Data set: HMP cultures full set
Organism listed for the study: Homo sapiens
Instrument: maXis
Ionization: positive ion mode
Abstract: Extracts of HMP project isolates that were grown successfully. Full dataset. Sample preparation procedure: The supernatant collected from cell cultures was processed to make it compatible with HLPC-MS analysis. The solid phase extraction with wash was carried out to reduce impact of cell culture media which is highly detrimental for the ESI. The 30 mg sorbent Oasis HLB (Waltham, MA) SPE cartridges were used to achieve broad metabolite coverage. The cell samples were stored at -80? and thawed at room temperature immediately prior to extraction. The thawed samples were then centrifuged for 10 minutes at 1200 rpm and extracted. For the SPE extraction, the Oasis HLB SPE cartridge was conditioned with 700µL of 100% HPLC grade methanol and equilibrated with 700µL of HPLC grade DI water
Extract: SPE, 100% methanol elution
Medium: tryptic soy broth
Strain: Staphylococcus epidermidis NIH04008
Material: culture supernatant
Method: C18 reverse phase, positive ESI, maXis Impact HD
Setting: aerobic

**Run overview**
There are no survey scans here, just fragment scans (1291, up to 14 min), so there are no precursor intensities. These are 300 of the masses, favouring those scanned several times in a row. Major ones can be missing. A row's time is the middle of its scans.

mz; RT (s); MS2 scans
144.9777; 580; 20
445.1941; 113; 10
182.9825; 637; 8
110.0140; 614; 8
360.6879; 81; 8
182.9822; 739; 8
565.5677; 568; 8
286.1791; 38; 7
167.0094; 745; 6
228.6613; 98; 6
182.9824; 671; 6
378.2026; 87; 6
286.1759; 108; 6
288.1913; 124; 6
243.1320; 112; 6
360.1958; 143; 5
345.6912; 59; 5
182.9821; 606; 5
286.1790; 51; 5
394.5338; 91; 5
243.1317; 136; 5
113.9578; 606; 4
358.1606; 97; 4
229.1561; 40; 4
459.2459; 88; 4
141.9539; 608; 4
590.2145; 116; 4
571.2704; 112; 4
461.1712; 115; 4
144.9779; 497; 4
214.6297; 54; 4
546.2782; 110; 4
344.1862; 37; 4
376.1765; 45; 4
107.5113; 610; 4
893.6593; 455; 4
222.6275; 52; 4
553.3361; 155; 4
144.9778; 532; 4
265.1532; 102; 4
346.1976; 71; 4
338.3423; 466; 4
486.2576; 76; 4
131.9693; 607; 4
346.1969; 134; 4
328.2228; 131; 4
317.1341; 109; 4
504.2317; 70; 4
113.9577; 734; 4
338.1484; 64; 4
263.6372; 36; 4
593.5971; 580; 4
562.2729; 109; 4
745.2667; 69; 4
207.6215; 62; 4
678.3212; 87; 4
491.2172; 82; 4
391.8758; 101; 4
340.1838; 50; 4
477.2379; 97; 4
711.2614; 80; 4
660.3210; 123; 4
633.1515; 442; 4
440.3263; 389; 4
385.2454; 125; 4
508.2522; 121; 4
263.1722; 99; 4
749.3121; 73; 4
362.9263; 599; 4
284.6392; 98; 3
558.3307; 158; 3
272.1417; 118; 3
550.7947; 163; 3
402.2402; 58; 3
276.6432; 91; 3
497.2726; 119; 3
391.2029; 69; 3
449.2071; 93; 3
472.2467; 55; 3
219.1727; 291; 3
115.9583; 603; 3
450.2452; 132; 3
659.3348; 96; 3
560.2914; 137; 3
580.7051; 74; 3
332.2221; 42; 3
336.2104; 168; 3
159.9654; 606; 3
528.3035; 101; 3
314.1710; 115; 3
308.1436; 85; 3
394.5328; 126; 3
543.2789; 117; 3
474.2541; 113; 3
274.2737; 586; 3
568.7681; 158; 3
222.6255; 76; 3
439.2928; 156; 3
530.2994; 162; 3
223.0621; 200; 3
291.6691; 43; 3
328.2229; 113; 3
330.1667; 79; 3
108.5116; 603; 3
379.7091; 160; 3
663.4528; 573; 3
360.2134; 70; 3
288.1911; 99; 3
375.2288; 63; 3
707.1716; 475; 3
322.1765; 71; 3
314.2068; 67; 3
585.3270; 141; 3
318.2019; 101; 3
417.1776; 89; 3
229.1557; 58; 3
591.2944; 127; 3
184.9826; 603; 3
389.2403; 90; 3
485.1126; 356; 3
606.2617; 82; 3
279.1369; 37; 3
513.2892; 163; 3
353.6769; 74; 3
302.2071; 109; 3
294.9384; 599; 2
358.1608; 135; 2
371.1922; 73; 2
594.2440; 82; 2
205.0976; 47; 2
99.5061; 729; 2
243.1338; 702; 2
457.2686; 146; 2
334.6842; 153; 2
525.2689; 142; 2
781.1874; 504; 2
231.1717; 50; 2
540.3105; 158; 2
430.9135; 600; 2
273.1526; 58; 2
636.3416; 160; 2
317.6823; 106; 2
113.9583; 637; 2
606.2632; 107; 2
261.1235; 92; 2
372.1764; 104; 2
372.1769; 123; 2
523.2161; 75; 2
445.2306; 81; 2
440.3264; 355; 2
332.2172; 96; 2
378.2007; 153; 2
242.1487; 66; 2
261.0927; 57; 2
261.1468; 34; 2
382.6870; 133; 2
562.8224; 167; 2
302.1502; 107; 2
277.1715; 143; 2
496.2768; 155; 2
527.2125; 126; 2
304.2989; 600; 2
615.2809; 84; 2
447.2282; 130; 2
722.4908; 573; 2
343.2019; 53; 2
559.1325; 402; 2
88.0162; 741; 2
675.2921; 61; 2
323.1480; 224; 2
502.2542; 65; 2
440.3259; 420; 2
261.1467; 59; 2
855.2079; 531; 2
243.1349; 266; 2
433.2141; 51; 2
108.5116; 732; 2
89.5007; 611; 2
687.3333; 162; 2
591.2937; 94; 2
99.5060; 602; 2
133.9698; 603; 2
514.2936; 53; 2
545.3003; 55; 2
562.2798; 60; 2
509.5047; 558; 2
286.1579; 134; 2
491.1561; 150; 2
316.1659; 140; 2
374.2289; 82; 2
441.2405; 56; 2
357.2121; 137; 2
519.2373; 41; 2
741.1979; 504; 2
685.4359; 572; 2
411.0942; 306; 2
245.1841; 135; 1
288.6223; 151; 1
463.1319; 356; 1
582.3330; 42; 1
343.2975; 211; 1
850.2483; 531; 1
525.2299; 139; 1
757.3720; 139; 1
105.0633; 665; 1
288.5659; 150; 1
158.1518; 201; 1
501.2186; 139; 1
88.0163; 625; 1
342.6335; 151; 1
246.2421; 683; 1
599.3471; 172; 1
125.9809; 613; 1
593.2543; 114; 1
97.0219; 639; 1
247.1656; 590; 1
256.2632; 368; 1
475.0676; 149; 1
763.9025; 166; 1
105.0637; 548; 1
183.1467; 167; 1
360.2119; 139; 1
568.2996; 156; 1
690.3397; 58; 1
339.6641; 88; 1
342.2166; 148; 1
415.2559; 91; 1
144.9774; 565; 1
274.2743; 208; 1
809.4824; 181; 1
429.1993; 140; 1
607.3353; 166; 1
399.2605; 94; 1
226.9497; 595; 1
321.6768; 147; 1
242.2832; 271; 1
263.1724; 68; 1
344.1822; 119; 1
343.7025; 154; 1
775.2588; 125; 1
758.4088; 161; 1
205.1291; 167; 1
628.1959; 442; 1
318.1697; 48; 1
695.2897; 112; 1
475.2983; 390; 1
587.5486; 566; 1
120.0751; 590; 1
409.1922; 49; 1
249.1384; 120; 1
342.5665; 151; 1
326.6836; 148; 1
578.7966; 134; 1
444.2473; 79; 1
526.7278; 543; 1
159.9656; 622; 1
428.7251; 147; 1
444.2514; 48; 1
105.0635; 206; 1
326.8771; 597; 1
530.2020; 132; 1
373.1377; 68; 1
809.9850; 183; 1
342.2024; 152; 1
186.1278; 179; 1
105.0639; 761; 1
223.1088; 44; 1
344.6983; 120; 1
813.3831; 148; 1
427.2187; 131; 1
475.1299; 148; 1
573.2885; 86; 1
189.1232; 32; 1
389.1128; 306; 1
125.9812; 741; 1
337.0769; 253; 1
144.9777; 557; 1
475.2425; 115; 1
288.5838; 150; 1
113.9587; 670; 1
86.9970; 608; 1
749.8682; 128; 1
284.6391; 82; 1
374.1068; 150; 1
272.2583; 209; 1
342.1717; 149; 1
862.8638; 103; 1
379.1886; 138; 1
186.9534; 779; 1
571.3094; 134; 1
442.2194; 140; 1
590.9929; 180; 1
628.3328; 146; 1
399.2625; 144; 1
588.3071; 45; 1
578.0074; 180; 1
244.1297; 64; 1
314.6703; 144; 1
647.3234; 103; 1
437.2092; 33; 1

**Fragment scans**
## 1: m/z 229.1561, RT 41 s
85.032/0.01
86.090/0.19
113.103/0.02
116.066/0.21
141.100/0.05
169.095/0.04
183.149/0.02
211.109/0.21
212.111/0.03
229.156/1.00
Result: C11H21N2O3+; most likely C11H20N2O3 as [M+H]+. No structure assigned.

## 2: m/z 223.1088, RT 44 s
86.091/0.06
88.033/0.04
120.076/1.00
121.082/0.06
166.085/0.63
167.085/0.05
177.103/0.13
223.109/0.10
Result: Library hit: Glycyl-L-phenylalanine; C11H14N2O3; [M+H]+; NCC(=O)NC(Cc1ccccc1)C(=O)O.
Peak assignments: 223.109 C11H15N2O3+ (precursor); 177.103 C10H13N2O+ (loss of CH2O2); 166.085 C9H12NO2+ (piece *NC(Cc1ccccc1)C(=O)O)

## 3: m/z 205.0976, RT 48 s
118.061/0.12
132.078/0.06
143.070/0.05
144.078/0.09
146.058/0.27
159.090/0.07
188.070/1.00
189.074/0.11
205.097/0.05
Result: [M+H]+ of Tryptophan (C11H12N2O2); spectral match. c1[nH]c2ccccc2c1CC(N)C(=O)O The spectrum does not separate it from O=C(O)CNCc1c[nH]c2ccccc12.
Peak assignments: 205.097 C11H13N2O2+ (precursor); 188.070 C11H10NO2+ (loss of NH3); 159.090 C10H11N2+ (loss of CH2O2)

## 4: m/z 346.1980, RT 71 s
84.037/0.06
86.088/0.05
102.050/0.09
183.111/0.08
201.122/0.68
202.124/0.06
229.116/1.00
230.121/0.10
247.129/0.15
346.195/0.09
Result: C15H28N3O6+; most likely C15H27N3O6 as [M+H]+. No structure assigned. Confidence 0.97.
Structure candidates for C15H27N3O6 [M+H]+, most likely first: Val-Glu-Val, CC(C)C(N)C(=O)NC(CCC(=O)O)C(=O)NC(C(=O)O)C(C)C 10%; Glu-Val-Val, CC(C)C(NC(=O)C(NC(=O)C(N)CCC(=O)O)C(C)C)C(=O)O 4%; something else 86%
Peak assignments: 346.195 C15H28N3O6+ (precursor); 247.129 C10H19N2O5+ (loss of C5H9NO); 229.116 C10H17N2O4+; 201.122 C9H17N2O3+; 183.111 C9H15N2O2+

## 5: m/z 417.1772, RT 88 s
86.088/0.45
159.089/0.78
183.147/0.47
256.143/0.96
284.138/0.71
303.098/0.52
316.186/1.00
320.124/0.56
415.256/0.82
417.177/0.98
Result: Likely O=C(O)CC(NC(=O)C(Cc1c[nH]c2ccccc12)NC(=O)C1CCCN1)C(=O)O or a close isomer (C20H24N4O6, [M+H]+). Confidence 0.76.
Peak assignments: 417.177 C20H25N4O6+ (precursor); 320.124 C15H18N3O5+ (loss of C5H7NO); 316.186 C17H24N4O2+•; 303.098 C15H15N2O5+; 284.138 C16H18N3O2+; 256.143 C15H18N3O+; 183.147 C10H19N2O+

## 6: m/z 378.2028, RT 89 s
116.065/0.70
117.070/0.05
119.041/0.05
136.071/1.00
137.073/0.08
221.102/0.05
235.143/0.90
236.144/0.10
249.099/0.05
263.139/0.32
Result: C19H28N3O5+; most likely C19H27N3O5 as [M+H]+. No structure assigned. Confidence 0.97. Class: Carboxylic acids and derivatives.
Structure candidates for C19H27N3O5 [M+H]+, most likely first: Tyr-Val-Pro, CC(C)C(NC(=O)C(N)Cc1ccc(O)cc1)C(=O)N1CCCC1C(=O)O 15%; Val-Tyr-Pro, CC(C)C(N)C(=O)NC(Cc1ccc(O)cc1)C(=O)N1CCCC1C(=O)O 7%; something else 78%
Peak assignments: 263.139 C14H19N2O3+; 235.143 C13H19N2O2+; 136.071 C3H10N3O3+

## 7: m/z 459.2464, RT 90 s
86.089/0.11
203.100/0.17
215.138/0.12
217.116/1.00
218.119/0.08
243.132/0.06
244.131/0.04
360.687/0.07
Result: C20H35N4O8+; most likely C20H34N4O8 as [M+H]+. No structure assigned. Confidence 0.89. Class: Polypeptides.
Structure candidates for C20H34N4O8 [M+H]+, most likely first: CCC(C)C(NC(=O)C(N)CCC(=O)O)C(=O)N1CCCC1C(=O)NC(C(=O)O)C(C)O (in silico) 16%; CC(C)CC(NC(=O)C(N)CCC(=O)O)C(=O)N1CCCC1C(=O)NC(C(=O)O)C(C)O (in silico) 4%; something else 80%
Peak assignments: 244.131 C15H18NO2+; 243.132 C11H19N2O4+; 217.116 C9H17N2O4+; 215.138 C10H19N2O3+

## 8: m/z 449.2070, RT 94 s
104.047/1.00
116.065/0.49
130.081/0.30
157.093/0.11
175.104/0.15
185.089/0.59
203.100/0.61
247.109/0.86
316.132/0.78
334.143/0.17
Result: [M+H]+ of C18H32N4O7S; a weak lead is CSCCC(NC(=O)C(NC(=O)C(N)C(C)O)C(C)O)C(=O)N1CCCC1C(=O)O or something close to it. Confidence 0.58. Class: Carboxylic acids and derivatives.
Peak assignments: 334.143 C13H24N3O5S+; 316.132 C13H22N3O4S+; 247.109 C10H19N2O3S+

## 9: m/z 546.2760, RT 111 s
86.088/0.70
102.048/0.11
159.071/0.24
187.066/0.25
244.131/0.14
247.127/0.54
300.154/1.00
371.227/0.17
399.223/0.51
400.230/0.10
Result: C23H40N5O10+; most likely C23H39N5O10 as [M+H]+. No structure assigned. A better scan would help confirm this. Confidence 0.86.
Peak assignments: 300.154 C13H22N3O5+

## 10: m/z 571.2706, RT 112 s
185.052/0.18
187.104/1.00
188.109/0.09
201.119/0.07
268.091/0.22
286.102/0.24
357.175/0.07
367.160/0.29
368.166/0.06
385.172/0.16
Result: C24H39N6O10+; most likely C24H38N6O10 as [M+H]+. No structure assigned. Confidence 0.80.
Peak assignments: 368.166 C13H26N3O9+; 286.102 C11H16N3O6+; 268.091 C11H14N3O5+

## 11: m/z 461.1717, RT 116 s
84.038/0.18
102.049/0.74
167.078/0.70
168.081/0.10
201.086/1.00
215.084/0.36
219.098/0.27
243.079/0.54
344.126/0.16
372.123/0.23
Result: C18H29N4O8S+; most likely C18H28N4O8S as [M+H]+. No structure assigned. Confidence 0.82.
Structure candidates for C18H28N4O8S [M+H]+, most likely first: CSCCC(NC(=O)C1CCC(=O)N1)C(=O)NC(CCC(=O)O)C(=O)NC(C)C(=O)O (in silico) 21%; something else 79%
Peak assignments: 372.123 C15H22N3O6S+ (loss of C3H7NO2); 344.126 C14H22N3O5S+; 219.098 C8H15N2O5+; 201.086 C8H13N2O4+

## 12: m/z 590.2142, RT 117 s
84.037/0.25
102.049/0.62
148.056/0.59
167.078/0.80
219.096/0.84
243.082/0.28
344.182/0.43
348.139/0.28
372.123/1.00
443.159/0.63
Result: C23H36N5O11S+; most likely C23H35N5O11S as [M+H]+. No structure assigned. Confidence 0.85.
Structure candidates for C23H35N5O11S [M+H]+, most likely first: CSCCC(NC(=O)C1CCC(=O)N1)C(=O)NC(CCC(=O)O)C(=O)NC(C)C(=O)NC(CCC(=O)O)C(=O)O (in silico) 21%; something else 79%

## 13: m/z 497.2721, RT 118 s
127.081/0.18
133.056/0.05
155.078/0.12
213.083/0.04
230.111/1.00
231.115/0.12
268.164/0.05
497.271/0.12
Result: [M+H]+ of C22H36N6O7; a weak lead is CCC(C)C(NC(=O)C1CCCN1C(=O)CN)C(=O)N1CCCC1C(=O)NC(CC(N)=O)C(=O)O or something close to it. Confidence 0.52. Class: Polypeptides.
Peak assignments: 497.271 C22H37N6O7+ (precursor); 268.164 C13H22N3O3+; 213.083 C4H13N4O6+

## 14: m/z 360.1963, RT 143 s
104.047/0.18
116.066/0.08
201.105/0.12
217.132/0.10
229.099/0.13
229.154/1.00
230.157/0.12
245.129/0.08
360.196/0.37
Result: C16H30N3O4S+; most likely C16H29N3O4S as [M+H]+. No structure assigned. Confidence 0.90.
Structure candidates for C16H29N3O4S [M+H]+, most likely first: Met-Pro-Ile, CCC(C)C(NC(=O)C1CCCN1C(=O)C(N)CCSC)C(=O)O 26%; Met-Pro-Leu, CSCCC(N)C(=O)N1CCCC1C(=O)NC(CC(C)C)C(=O)O 21%; something else 53%
Peak assignments: 360.196 C16H30N3O4S+ (precursor); 245.129 C14H17N2O2+; 229.154 C11H21N2O3+; 229.099 C10H17N2O2S+; 217.132 C13H17N2O+; 201.105 C9H17N2OS+

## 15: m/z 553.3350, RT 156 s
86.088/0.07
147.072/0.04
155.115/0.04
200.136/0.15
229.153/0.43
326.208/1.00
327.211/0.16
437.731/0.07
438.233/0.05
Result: C26H45N6O7+; most likely C26H44N6O7 as [M+H]+. No structure assigned. Confidence 0.96. Class: Polypeptides.
Peak assignments: 438.233 C20H32N5O6+; 326.208 C16H28N3O4+; 229.153 C11H21N2O3+

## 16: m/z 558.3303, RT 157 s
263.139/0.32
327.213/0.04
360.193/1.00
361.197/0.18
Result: Likely CC(C)C(N)C(=O)NC(C(=O)N1CCCC1C(=O)N1CCCC1C(=O)NC(Cc1ccccc1)C(=O)O)C(C)C or a close isomer (C29H43N5O6, [M+H]+). Confidence 0.78.
Peak assignments: 360.193 C19H26N3O4+; 263.139 C14H19N2O3+

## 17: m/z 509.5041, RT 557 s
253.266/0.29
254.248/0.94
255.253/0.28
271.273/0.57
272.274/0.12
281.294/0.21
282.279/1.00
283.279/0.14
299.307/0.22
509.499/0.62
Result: Likely N-[2-(tetradecanoylamino)ethyl]hexadecanamide, CCCCCCCCCCCCCCCC(=O)NCCNC(=O)CCCCCCCCCCCCC or a close isomer (C32H64N2O2, [M+H]+). Confidence 0.75. Class: Fatty Acyls.
Peak assignments: 509.499 C32H65N2O2+ (precursor); 299.307 C18H39N2O+; 282.279 C18H36NO+; 281.294 C18H37N2+; 271.273 C16H35N2O+; 254.248 C16H32NO+

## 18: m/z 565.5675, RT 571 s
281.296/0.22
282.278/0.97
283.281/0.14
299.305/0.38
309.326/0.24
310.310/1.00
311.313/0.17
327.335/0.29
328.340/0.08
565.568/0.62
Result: Likely N-[2-(hexadecanoylamino)ethyl]octadecanamide, CCCCCCCCCCCCCCCCCC(=O)NCCNC(=O)CCCCCCCCCCCCCCC or a close isomer (C36H72N2O2, [M+H]+). Confidence 0.73.
Peak assignments: 565.568 C36H73N2O2+ (precursor); 327.335 C20H43N2O+; 310.310 C20H40NO+; 309.326 C20H41N2+; 299.305 C18H39N2O+; 282.278 C18H36NO+; 281.296 C18H37N2+

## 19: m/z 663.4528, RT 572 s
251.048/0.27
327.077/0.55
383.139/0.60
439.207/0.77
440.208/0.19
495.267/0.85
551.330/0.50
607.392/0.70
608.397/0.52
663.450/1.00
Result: [M+H]+, C42H63O4P, CC(C)(C)c1ccc(OP(=O)(Oc2ccc(C(C)(C)C)cc2C(C)(C)C)Oc2ccc(C(C)(C)C)cc2C(C)(C)C)c(C(C)(C)C)c1, Tris(2,4-di-tert-butylphenyl)phosphate [level 2].
Peak assignments: 663.450 C42H64O4P+ (precursor); 608.397 C38H57O4P+•; 607.392 C38H56O4P+ (loss of C4H8); 551.330 C34H48O4P+; 495.267 C30H40O4P+; 383.139 C22H24O4P+; 327.077 C18H16O4P+

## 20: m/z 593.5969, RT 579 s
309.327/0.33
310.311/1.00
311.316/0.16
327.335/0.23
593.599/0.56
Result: Likely CCCCCCCCCCCCCCCCCC(=O)NCCNC(=O)CCCCCCCCCCCCCCCCC or a close isomer (C38H76N2O2, [M+H]+). Confidence 0.74.
Peak assignments: 593.599 C38H77N2O2+ (precursor); 327.335 C20H43N2O+; 310.311 C20H40NO+; 309.327 C20H41N2+

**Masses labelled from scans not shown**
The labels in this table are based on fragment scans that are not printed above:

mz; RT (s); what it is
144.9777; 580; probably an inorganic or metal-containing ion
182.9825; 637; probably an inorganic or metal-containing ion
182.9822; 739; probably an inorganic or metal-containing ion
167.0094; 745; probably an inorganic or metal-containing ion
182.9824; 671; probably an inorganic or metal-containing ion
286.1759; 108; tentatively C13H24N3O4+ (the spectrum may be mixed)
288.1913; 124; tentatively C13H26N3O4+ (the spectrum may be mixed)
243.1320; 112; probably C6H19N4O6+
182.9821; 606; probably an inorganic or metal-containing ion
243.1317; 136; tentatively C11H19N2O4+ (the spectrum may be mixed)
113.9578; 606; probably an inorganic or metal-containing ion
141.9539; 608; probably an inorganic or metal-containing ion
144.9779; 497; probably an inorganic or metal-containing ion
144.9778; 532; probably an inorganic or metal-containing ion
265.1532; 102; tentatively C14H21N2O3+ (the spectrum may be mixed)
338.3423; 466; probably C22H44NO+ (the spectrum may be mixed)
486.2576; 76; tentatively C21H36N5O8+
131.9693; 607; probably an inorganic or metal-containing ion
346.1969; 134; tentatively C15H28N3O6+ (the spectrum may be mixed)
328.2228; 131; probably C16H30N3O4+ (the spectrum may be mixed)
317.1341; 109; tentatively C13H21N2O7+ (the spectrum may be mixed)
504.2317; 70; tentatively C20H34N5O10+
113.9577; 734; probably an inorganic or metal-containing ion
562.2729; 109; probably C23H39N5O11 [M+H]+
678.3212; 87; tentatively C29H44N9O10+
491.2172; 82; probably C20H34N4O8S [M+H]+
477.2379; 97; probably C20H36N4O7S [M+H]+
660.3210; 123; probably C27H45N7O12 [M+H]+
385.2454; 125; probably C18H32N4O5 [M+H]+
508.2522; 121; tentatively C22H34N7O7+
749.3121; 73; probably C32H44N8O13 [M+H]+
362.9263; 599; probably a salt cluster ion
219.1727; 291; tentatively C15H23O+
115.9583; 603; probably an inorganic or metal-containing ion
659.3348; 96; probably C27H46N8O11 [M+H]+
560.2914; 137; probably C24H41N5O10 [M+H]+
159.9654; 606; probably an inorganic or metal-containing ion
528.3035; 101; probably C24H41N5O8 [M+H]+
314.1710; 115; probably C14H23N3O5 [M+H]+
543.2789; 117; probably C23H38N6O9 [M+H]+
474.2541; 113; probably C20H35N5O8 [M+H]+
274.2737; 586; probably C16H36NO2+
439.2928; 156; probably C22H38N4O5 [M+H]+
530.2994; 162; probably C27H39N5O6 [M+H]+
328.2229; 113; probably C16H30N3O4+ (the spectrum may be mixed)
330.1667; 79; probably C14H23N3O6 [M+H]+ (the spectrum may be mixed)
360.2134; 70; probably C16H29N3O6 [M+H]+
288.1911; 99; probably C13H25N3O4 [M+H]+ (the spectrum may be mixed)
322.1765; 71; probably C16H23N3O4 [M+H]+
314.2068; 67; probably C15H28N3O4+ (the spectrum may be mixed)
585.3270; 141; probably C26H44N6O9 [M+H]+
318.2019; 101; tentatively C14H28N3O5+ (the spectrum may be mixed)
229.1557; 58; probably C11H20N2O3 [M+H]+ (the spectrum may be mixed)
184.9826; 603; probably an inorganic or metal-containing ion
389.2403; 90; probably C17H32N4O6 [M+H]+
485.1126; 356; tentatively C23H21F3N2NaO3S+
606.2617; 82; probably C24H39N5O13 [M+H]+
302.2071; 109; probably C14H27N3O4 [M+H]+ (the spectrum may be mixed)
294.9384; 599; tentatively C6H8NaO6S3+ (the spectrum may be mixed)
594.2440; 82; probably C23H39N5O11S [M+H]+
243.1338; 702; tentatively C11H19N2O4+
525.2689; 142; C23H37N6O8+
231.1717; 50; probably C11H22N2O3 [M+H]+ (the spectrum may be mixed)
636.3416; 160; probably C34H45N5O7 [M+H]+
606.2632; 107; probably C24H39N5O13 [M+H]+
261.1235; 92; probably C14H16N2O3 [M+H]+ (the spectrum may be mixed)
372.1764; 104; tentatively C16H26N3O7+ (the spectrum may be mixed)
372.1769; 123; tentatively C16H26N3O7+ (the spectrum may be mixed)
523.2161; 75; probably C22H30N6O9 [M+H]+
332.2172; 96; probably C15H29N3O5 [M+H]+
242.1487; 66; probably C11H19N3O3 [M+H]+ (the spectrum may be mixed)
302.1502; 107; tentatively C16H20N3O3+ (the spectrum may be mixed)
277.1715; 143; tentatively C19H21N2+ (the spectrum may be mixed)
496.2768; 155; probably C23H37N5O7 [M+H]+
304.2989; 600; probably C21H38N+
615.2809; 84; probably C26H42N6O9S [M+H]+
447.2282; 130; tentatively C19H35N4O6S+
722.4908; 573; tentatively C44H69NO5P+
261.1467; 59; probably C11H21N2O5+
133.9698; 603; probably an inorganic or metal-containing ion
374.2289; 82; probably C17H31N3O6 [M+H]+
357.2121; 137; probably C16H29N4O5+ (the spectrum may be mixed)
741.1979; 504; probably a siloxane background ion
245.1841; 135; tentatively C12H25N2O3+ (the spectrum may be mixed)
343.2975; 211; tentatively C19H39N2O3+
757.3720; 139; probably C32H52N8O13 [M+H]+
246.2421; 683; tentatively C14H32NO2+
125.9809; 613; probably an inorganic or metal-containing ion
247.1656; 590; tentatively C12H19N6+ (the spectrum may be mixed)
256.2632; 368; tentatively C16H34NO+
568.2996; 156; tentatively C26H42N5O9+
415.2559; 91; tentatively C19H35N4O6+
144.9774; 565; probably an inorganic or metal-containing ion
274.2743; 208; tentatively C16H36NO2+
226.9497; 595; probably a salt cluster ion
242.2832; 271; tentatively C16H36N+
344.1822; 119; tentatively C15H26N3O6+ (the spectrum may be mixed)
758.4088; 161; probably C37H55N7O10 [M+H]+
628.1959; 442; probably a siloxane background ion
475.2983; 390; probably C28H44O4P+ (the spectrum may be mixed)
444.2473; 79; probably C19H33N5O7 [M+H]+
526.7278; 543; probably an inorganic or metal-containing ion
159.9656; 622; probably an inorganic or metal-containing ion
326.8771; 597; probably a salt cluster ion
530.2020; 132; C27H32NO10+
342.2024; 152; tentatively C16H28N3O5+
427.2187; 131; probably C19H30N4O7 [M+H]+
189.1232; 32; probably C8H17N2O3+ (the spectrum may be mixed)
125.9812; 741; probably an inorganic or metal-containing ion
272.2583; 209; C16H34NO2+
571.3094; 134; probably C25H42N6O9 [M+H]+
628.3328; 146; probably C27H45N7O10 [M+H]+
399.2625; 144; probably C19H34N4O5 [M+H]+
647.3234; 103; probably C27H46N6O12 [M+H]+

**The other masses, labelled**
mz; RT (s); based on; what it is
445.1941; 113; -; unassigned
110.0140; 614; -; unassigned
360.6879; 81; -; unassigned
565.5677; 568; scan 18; likely N-[2-(hexadecanoylamino)ethyl]octadecanamide or an isomer, C36H72N2O2 [M+H]+, usually a lab contaminant
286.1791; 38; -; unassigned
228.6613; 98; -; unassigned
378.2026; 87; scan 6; probably C19H27N3O5 [M+H]+
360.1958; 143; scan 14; probably C16H29N3O4S [M+H]+
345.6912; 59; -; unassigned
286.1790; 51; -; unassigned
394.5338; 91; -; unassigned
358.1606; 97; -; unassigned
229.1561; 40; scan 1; probably C11H20N2O3 [M+H]+
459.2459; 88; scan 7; probably C20H34N4O8 [M+H]+
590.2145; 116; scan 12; probably C23H35N5O11S [M+H]+
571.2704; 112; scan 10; probably C24H38N6O10 [M+H]+
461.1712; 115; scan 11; probably C18H28N4O8S [M+H]+
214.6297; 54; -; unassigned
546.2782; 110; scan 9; probably C23H39N5O10 [M+H]+
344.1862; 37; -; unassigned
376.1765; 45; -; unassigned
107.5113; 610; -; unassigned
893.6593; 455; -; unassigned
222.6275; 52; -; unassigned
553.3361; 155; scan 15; probably C26H44N6O7 [M+H]+
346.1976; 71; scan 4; probably C15H27N3O6 [M+H]+
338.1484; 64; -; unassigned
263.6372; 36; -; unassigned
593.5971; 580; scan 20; likely CCCCCCCCCCCCCCCCCC(=O)NCCNC(=O)CCCCCCCCCCCCCCCCC or an isomer, C38H76N2O2 [M+H]+, usually a lab contaminant
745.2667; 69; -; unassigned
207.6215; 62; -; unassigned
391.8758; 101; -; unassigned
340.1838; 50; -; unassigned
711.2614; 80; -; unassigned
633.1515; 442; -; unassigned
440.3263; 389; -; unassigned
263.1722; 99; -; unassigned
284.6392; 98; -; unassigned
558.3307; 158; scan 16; likely CC(C)C(N)C(=O)NC(C(=O)N1CCCC1C(=O)N1CCCC1C(=O)NC(Cc1ccccc1)C(=O)O)C(C)C or an isomer, C29H43N5O6 [M+H]+
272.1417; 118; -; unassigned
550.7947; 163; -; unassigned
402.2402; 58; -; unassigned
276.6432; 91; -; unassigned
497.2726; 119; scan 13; tentatively CCC(C)C(NC(=O)C1CCCN1C(=O)CN)C(=O)N1CCCC1C(=O)NC(CC(N)=O)C(=O)O or an isomer, C22H36N6O7 [M+H]+
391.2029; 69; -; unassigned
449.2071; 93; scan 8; tentatively CSCCC(NC(=O)C(NC(=O)C(N)C(C)O)C(C)O)C(=O)N1CCCC1C(=O)O or an isomer, C18H32N4O7S [M+H]+
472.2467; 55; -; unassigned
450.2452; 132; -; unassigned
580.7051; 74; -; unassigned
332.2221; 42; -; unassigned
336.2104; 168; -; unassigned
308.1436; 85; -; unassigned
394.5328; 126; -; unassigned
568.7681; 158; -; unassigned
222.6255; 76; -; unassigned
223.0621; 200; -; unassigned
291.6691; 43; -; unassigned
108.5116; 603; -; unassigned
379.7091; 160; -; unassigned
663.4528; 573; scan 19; putatively Tris(2,4-di-tert-butylphenyl)phosphate, C42H63O4P [M+H]+, usually a lab contaminant
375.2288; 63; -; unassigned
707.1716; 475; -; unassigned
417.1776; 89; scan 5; likely O=C(O)CC(NC(=O)C(Cc1c[nH]c2ccccc12)NC(=O)C1CCCN1)C(=O)O or an isomer, C20H24N4O6 [M+H]+
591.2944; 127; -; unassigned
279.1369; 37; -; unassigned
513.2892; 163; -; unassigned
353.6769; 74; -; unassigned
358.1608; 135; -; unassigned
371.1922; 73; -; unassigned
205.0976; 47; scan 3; putatively Tryptophan or an isomer, C11H12N2O2 [M+H]+
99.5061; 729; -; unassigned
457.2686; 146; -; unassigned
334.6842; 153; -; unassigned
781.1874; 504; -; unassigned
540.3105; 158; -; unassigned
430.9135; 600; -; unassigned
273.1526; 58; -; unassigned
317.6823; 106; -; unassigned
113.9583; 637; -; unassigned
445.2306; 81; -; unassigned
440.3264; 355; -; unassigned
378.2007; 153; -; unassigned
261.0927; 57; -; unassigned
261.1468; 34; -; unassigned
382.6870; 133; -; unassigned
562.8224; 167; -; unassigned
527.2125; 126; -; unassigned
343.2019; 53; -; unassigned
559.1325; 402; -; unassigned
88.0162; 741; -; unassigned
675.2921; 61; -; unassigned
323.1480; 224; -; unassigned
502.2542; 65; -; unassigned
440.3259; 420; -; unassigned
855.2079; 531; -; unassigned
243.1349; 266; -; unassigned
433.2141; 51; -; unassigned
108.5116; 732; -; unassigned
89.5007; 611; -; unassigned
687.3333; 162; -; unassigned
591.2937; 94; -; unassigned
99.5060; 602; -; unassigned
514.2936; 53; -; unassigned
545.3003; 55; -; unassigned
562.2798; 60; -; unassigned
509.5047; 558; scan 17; likely N-[2-(tetradecanoylamino)ethyl]hexadecanamide or an isomer, C32H64N2O2 [M+H]+, usually a lab contaminant
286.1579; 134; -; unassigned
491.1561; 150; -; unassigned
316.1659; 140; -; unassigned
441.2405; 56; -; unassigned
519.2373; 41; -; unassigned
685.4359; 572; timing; probably [M+Na]+ of the molecule that gives 663.4528 (putatively Tris(2,4-di-tert-butylphenyl)phosphate), usually a lab contaminant
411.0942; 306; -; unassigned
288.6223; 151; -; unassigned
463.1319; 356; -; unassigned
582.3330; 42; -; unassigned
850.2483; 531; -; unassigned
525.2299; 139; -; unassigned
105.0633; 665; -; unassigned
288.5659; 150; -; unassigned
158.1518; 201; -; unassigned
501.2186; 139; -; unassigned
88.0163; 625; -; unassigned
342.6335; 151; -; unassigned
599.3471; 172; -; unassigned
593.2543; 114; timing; probably [M+Na]+ of the molecule that gives 571.2704 (C24H38N6O10)
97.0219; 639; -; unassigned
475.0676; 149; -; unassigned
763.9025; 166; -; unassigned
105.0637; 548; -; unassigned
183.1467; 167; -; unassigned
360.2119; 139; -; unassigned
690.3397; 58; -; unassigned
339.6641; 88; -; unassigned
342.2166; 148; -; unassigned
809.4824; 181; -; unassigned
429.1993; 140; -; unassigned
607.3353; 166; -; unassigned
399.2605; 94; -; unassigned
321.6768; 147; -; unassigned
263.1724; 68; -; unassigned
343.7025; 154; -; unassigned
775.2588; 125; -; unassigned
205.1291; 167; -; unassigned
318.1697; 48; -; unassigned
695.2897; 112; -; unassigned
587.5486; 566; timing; probably [M+Na]+ of the molecule that gives 565.5677 (likely N-[2-(hexadecanoylamino)ethyl]octadecanamide or an isomer), usually a lab contaminant
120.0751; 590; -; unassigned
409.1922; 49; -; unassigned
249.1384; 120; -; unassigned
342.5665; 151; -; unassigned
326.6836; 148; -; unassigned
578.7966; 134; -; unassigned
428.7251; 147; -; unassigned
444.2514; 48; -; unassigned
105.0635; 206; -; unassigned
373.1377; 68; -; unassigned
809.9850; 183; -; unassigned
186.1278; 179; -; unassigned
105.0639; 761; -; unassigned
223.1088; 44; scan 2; putatively Glycyl-L-phenylalanine, C11H14N2O3 [M+H]+
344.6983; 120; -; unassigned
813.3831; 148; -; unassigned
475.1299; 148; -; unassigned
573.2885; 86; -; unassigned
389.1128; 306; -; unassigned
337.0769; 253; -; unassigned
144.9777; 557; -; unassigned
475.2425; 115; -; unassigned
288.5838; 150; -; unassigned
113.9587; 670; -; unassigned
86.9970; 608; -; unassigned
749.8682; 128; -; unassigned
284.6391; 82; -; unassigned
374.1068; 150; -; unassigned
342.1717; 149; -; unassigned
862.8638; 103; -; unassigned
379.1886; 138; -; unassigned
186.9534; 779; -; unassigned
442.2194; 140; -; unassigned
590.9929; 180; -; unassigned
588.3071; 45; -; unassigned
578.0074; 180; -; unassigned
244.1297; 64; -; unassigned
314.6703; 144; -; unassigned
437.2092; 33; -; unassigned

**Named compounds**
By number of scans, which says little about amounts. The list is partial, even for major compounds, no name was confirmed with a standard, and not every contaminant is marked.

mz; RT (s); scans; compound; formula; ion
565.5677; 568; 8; likely N-[2-(hexadecanoylamino)ethyl]octadecanamide or an isomer, usually a lab contaminant; C36H72N2O2; [M+H]+
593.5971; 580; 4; likely CCCCCCCCCCCCCCCCCC(=O)NCCNC(=O)CCCCCCCCCCCCCCCCC or an isomer, usually a lab contaminant; C38H76N2O2; [M+H]+
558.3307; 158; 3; likely CC(C)C(N)C(=O)NC(C(=O)N1CCCC1C(=O)N1CCCC1C(=O)NC(Cc1ccccc1)C(=O)O)C(C)C or an isomer; C29H43N5O6; [M+H]+
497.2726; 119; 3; tentatively CCC(C)C(NC(=O)C1CCCN1C(=O)CN)C(=O)N1CCCC1C(=O)NC(CC(N)=O)C(=O)O or an isomer; C22H36N6O7; [M+H]+
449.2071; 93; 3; tentatively CSCCC(NC(=O)C(NC(=O)C(N)C(C)O)C(C)O)C(=O)N1CCCC1C(=O)O or an isomer; C18H32N4O7S; [M+H]+
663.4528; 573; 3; putatively Tris(2,4-di-tert-butylphenyl)phosphate, usually a lab contaminant; C42H63O4P; [M+H]+
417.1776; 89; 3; likely O=C(O)CC(NC(=O)C(Cc1c[nH]c2ccccc12)NC(=O)C1CCCN1)C(=O)O or an isomer; C20H24N4O6; [M+H]+
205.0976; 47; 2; putatively Tryptophan or an isomer; C11H12N2O2; [M+H]+
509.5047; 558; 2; likely N-[2-(tetradecanoylamino)ethyl]hexadecanamide or an isomer, usually a lab contaminant; C32H64N2O2; [M+H]+
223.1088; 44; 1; putatively Glycyl-L-phenylalanine; C11H14N2O3; [M+H]+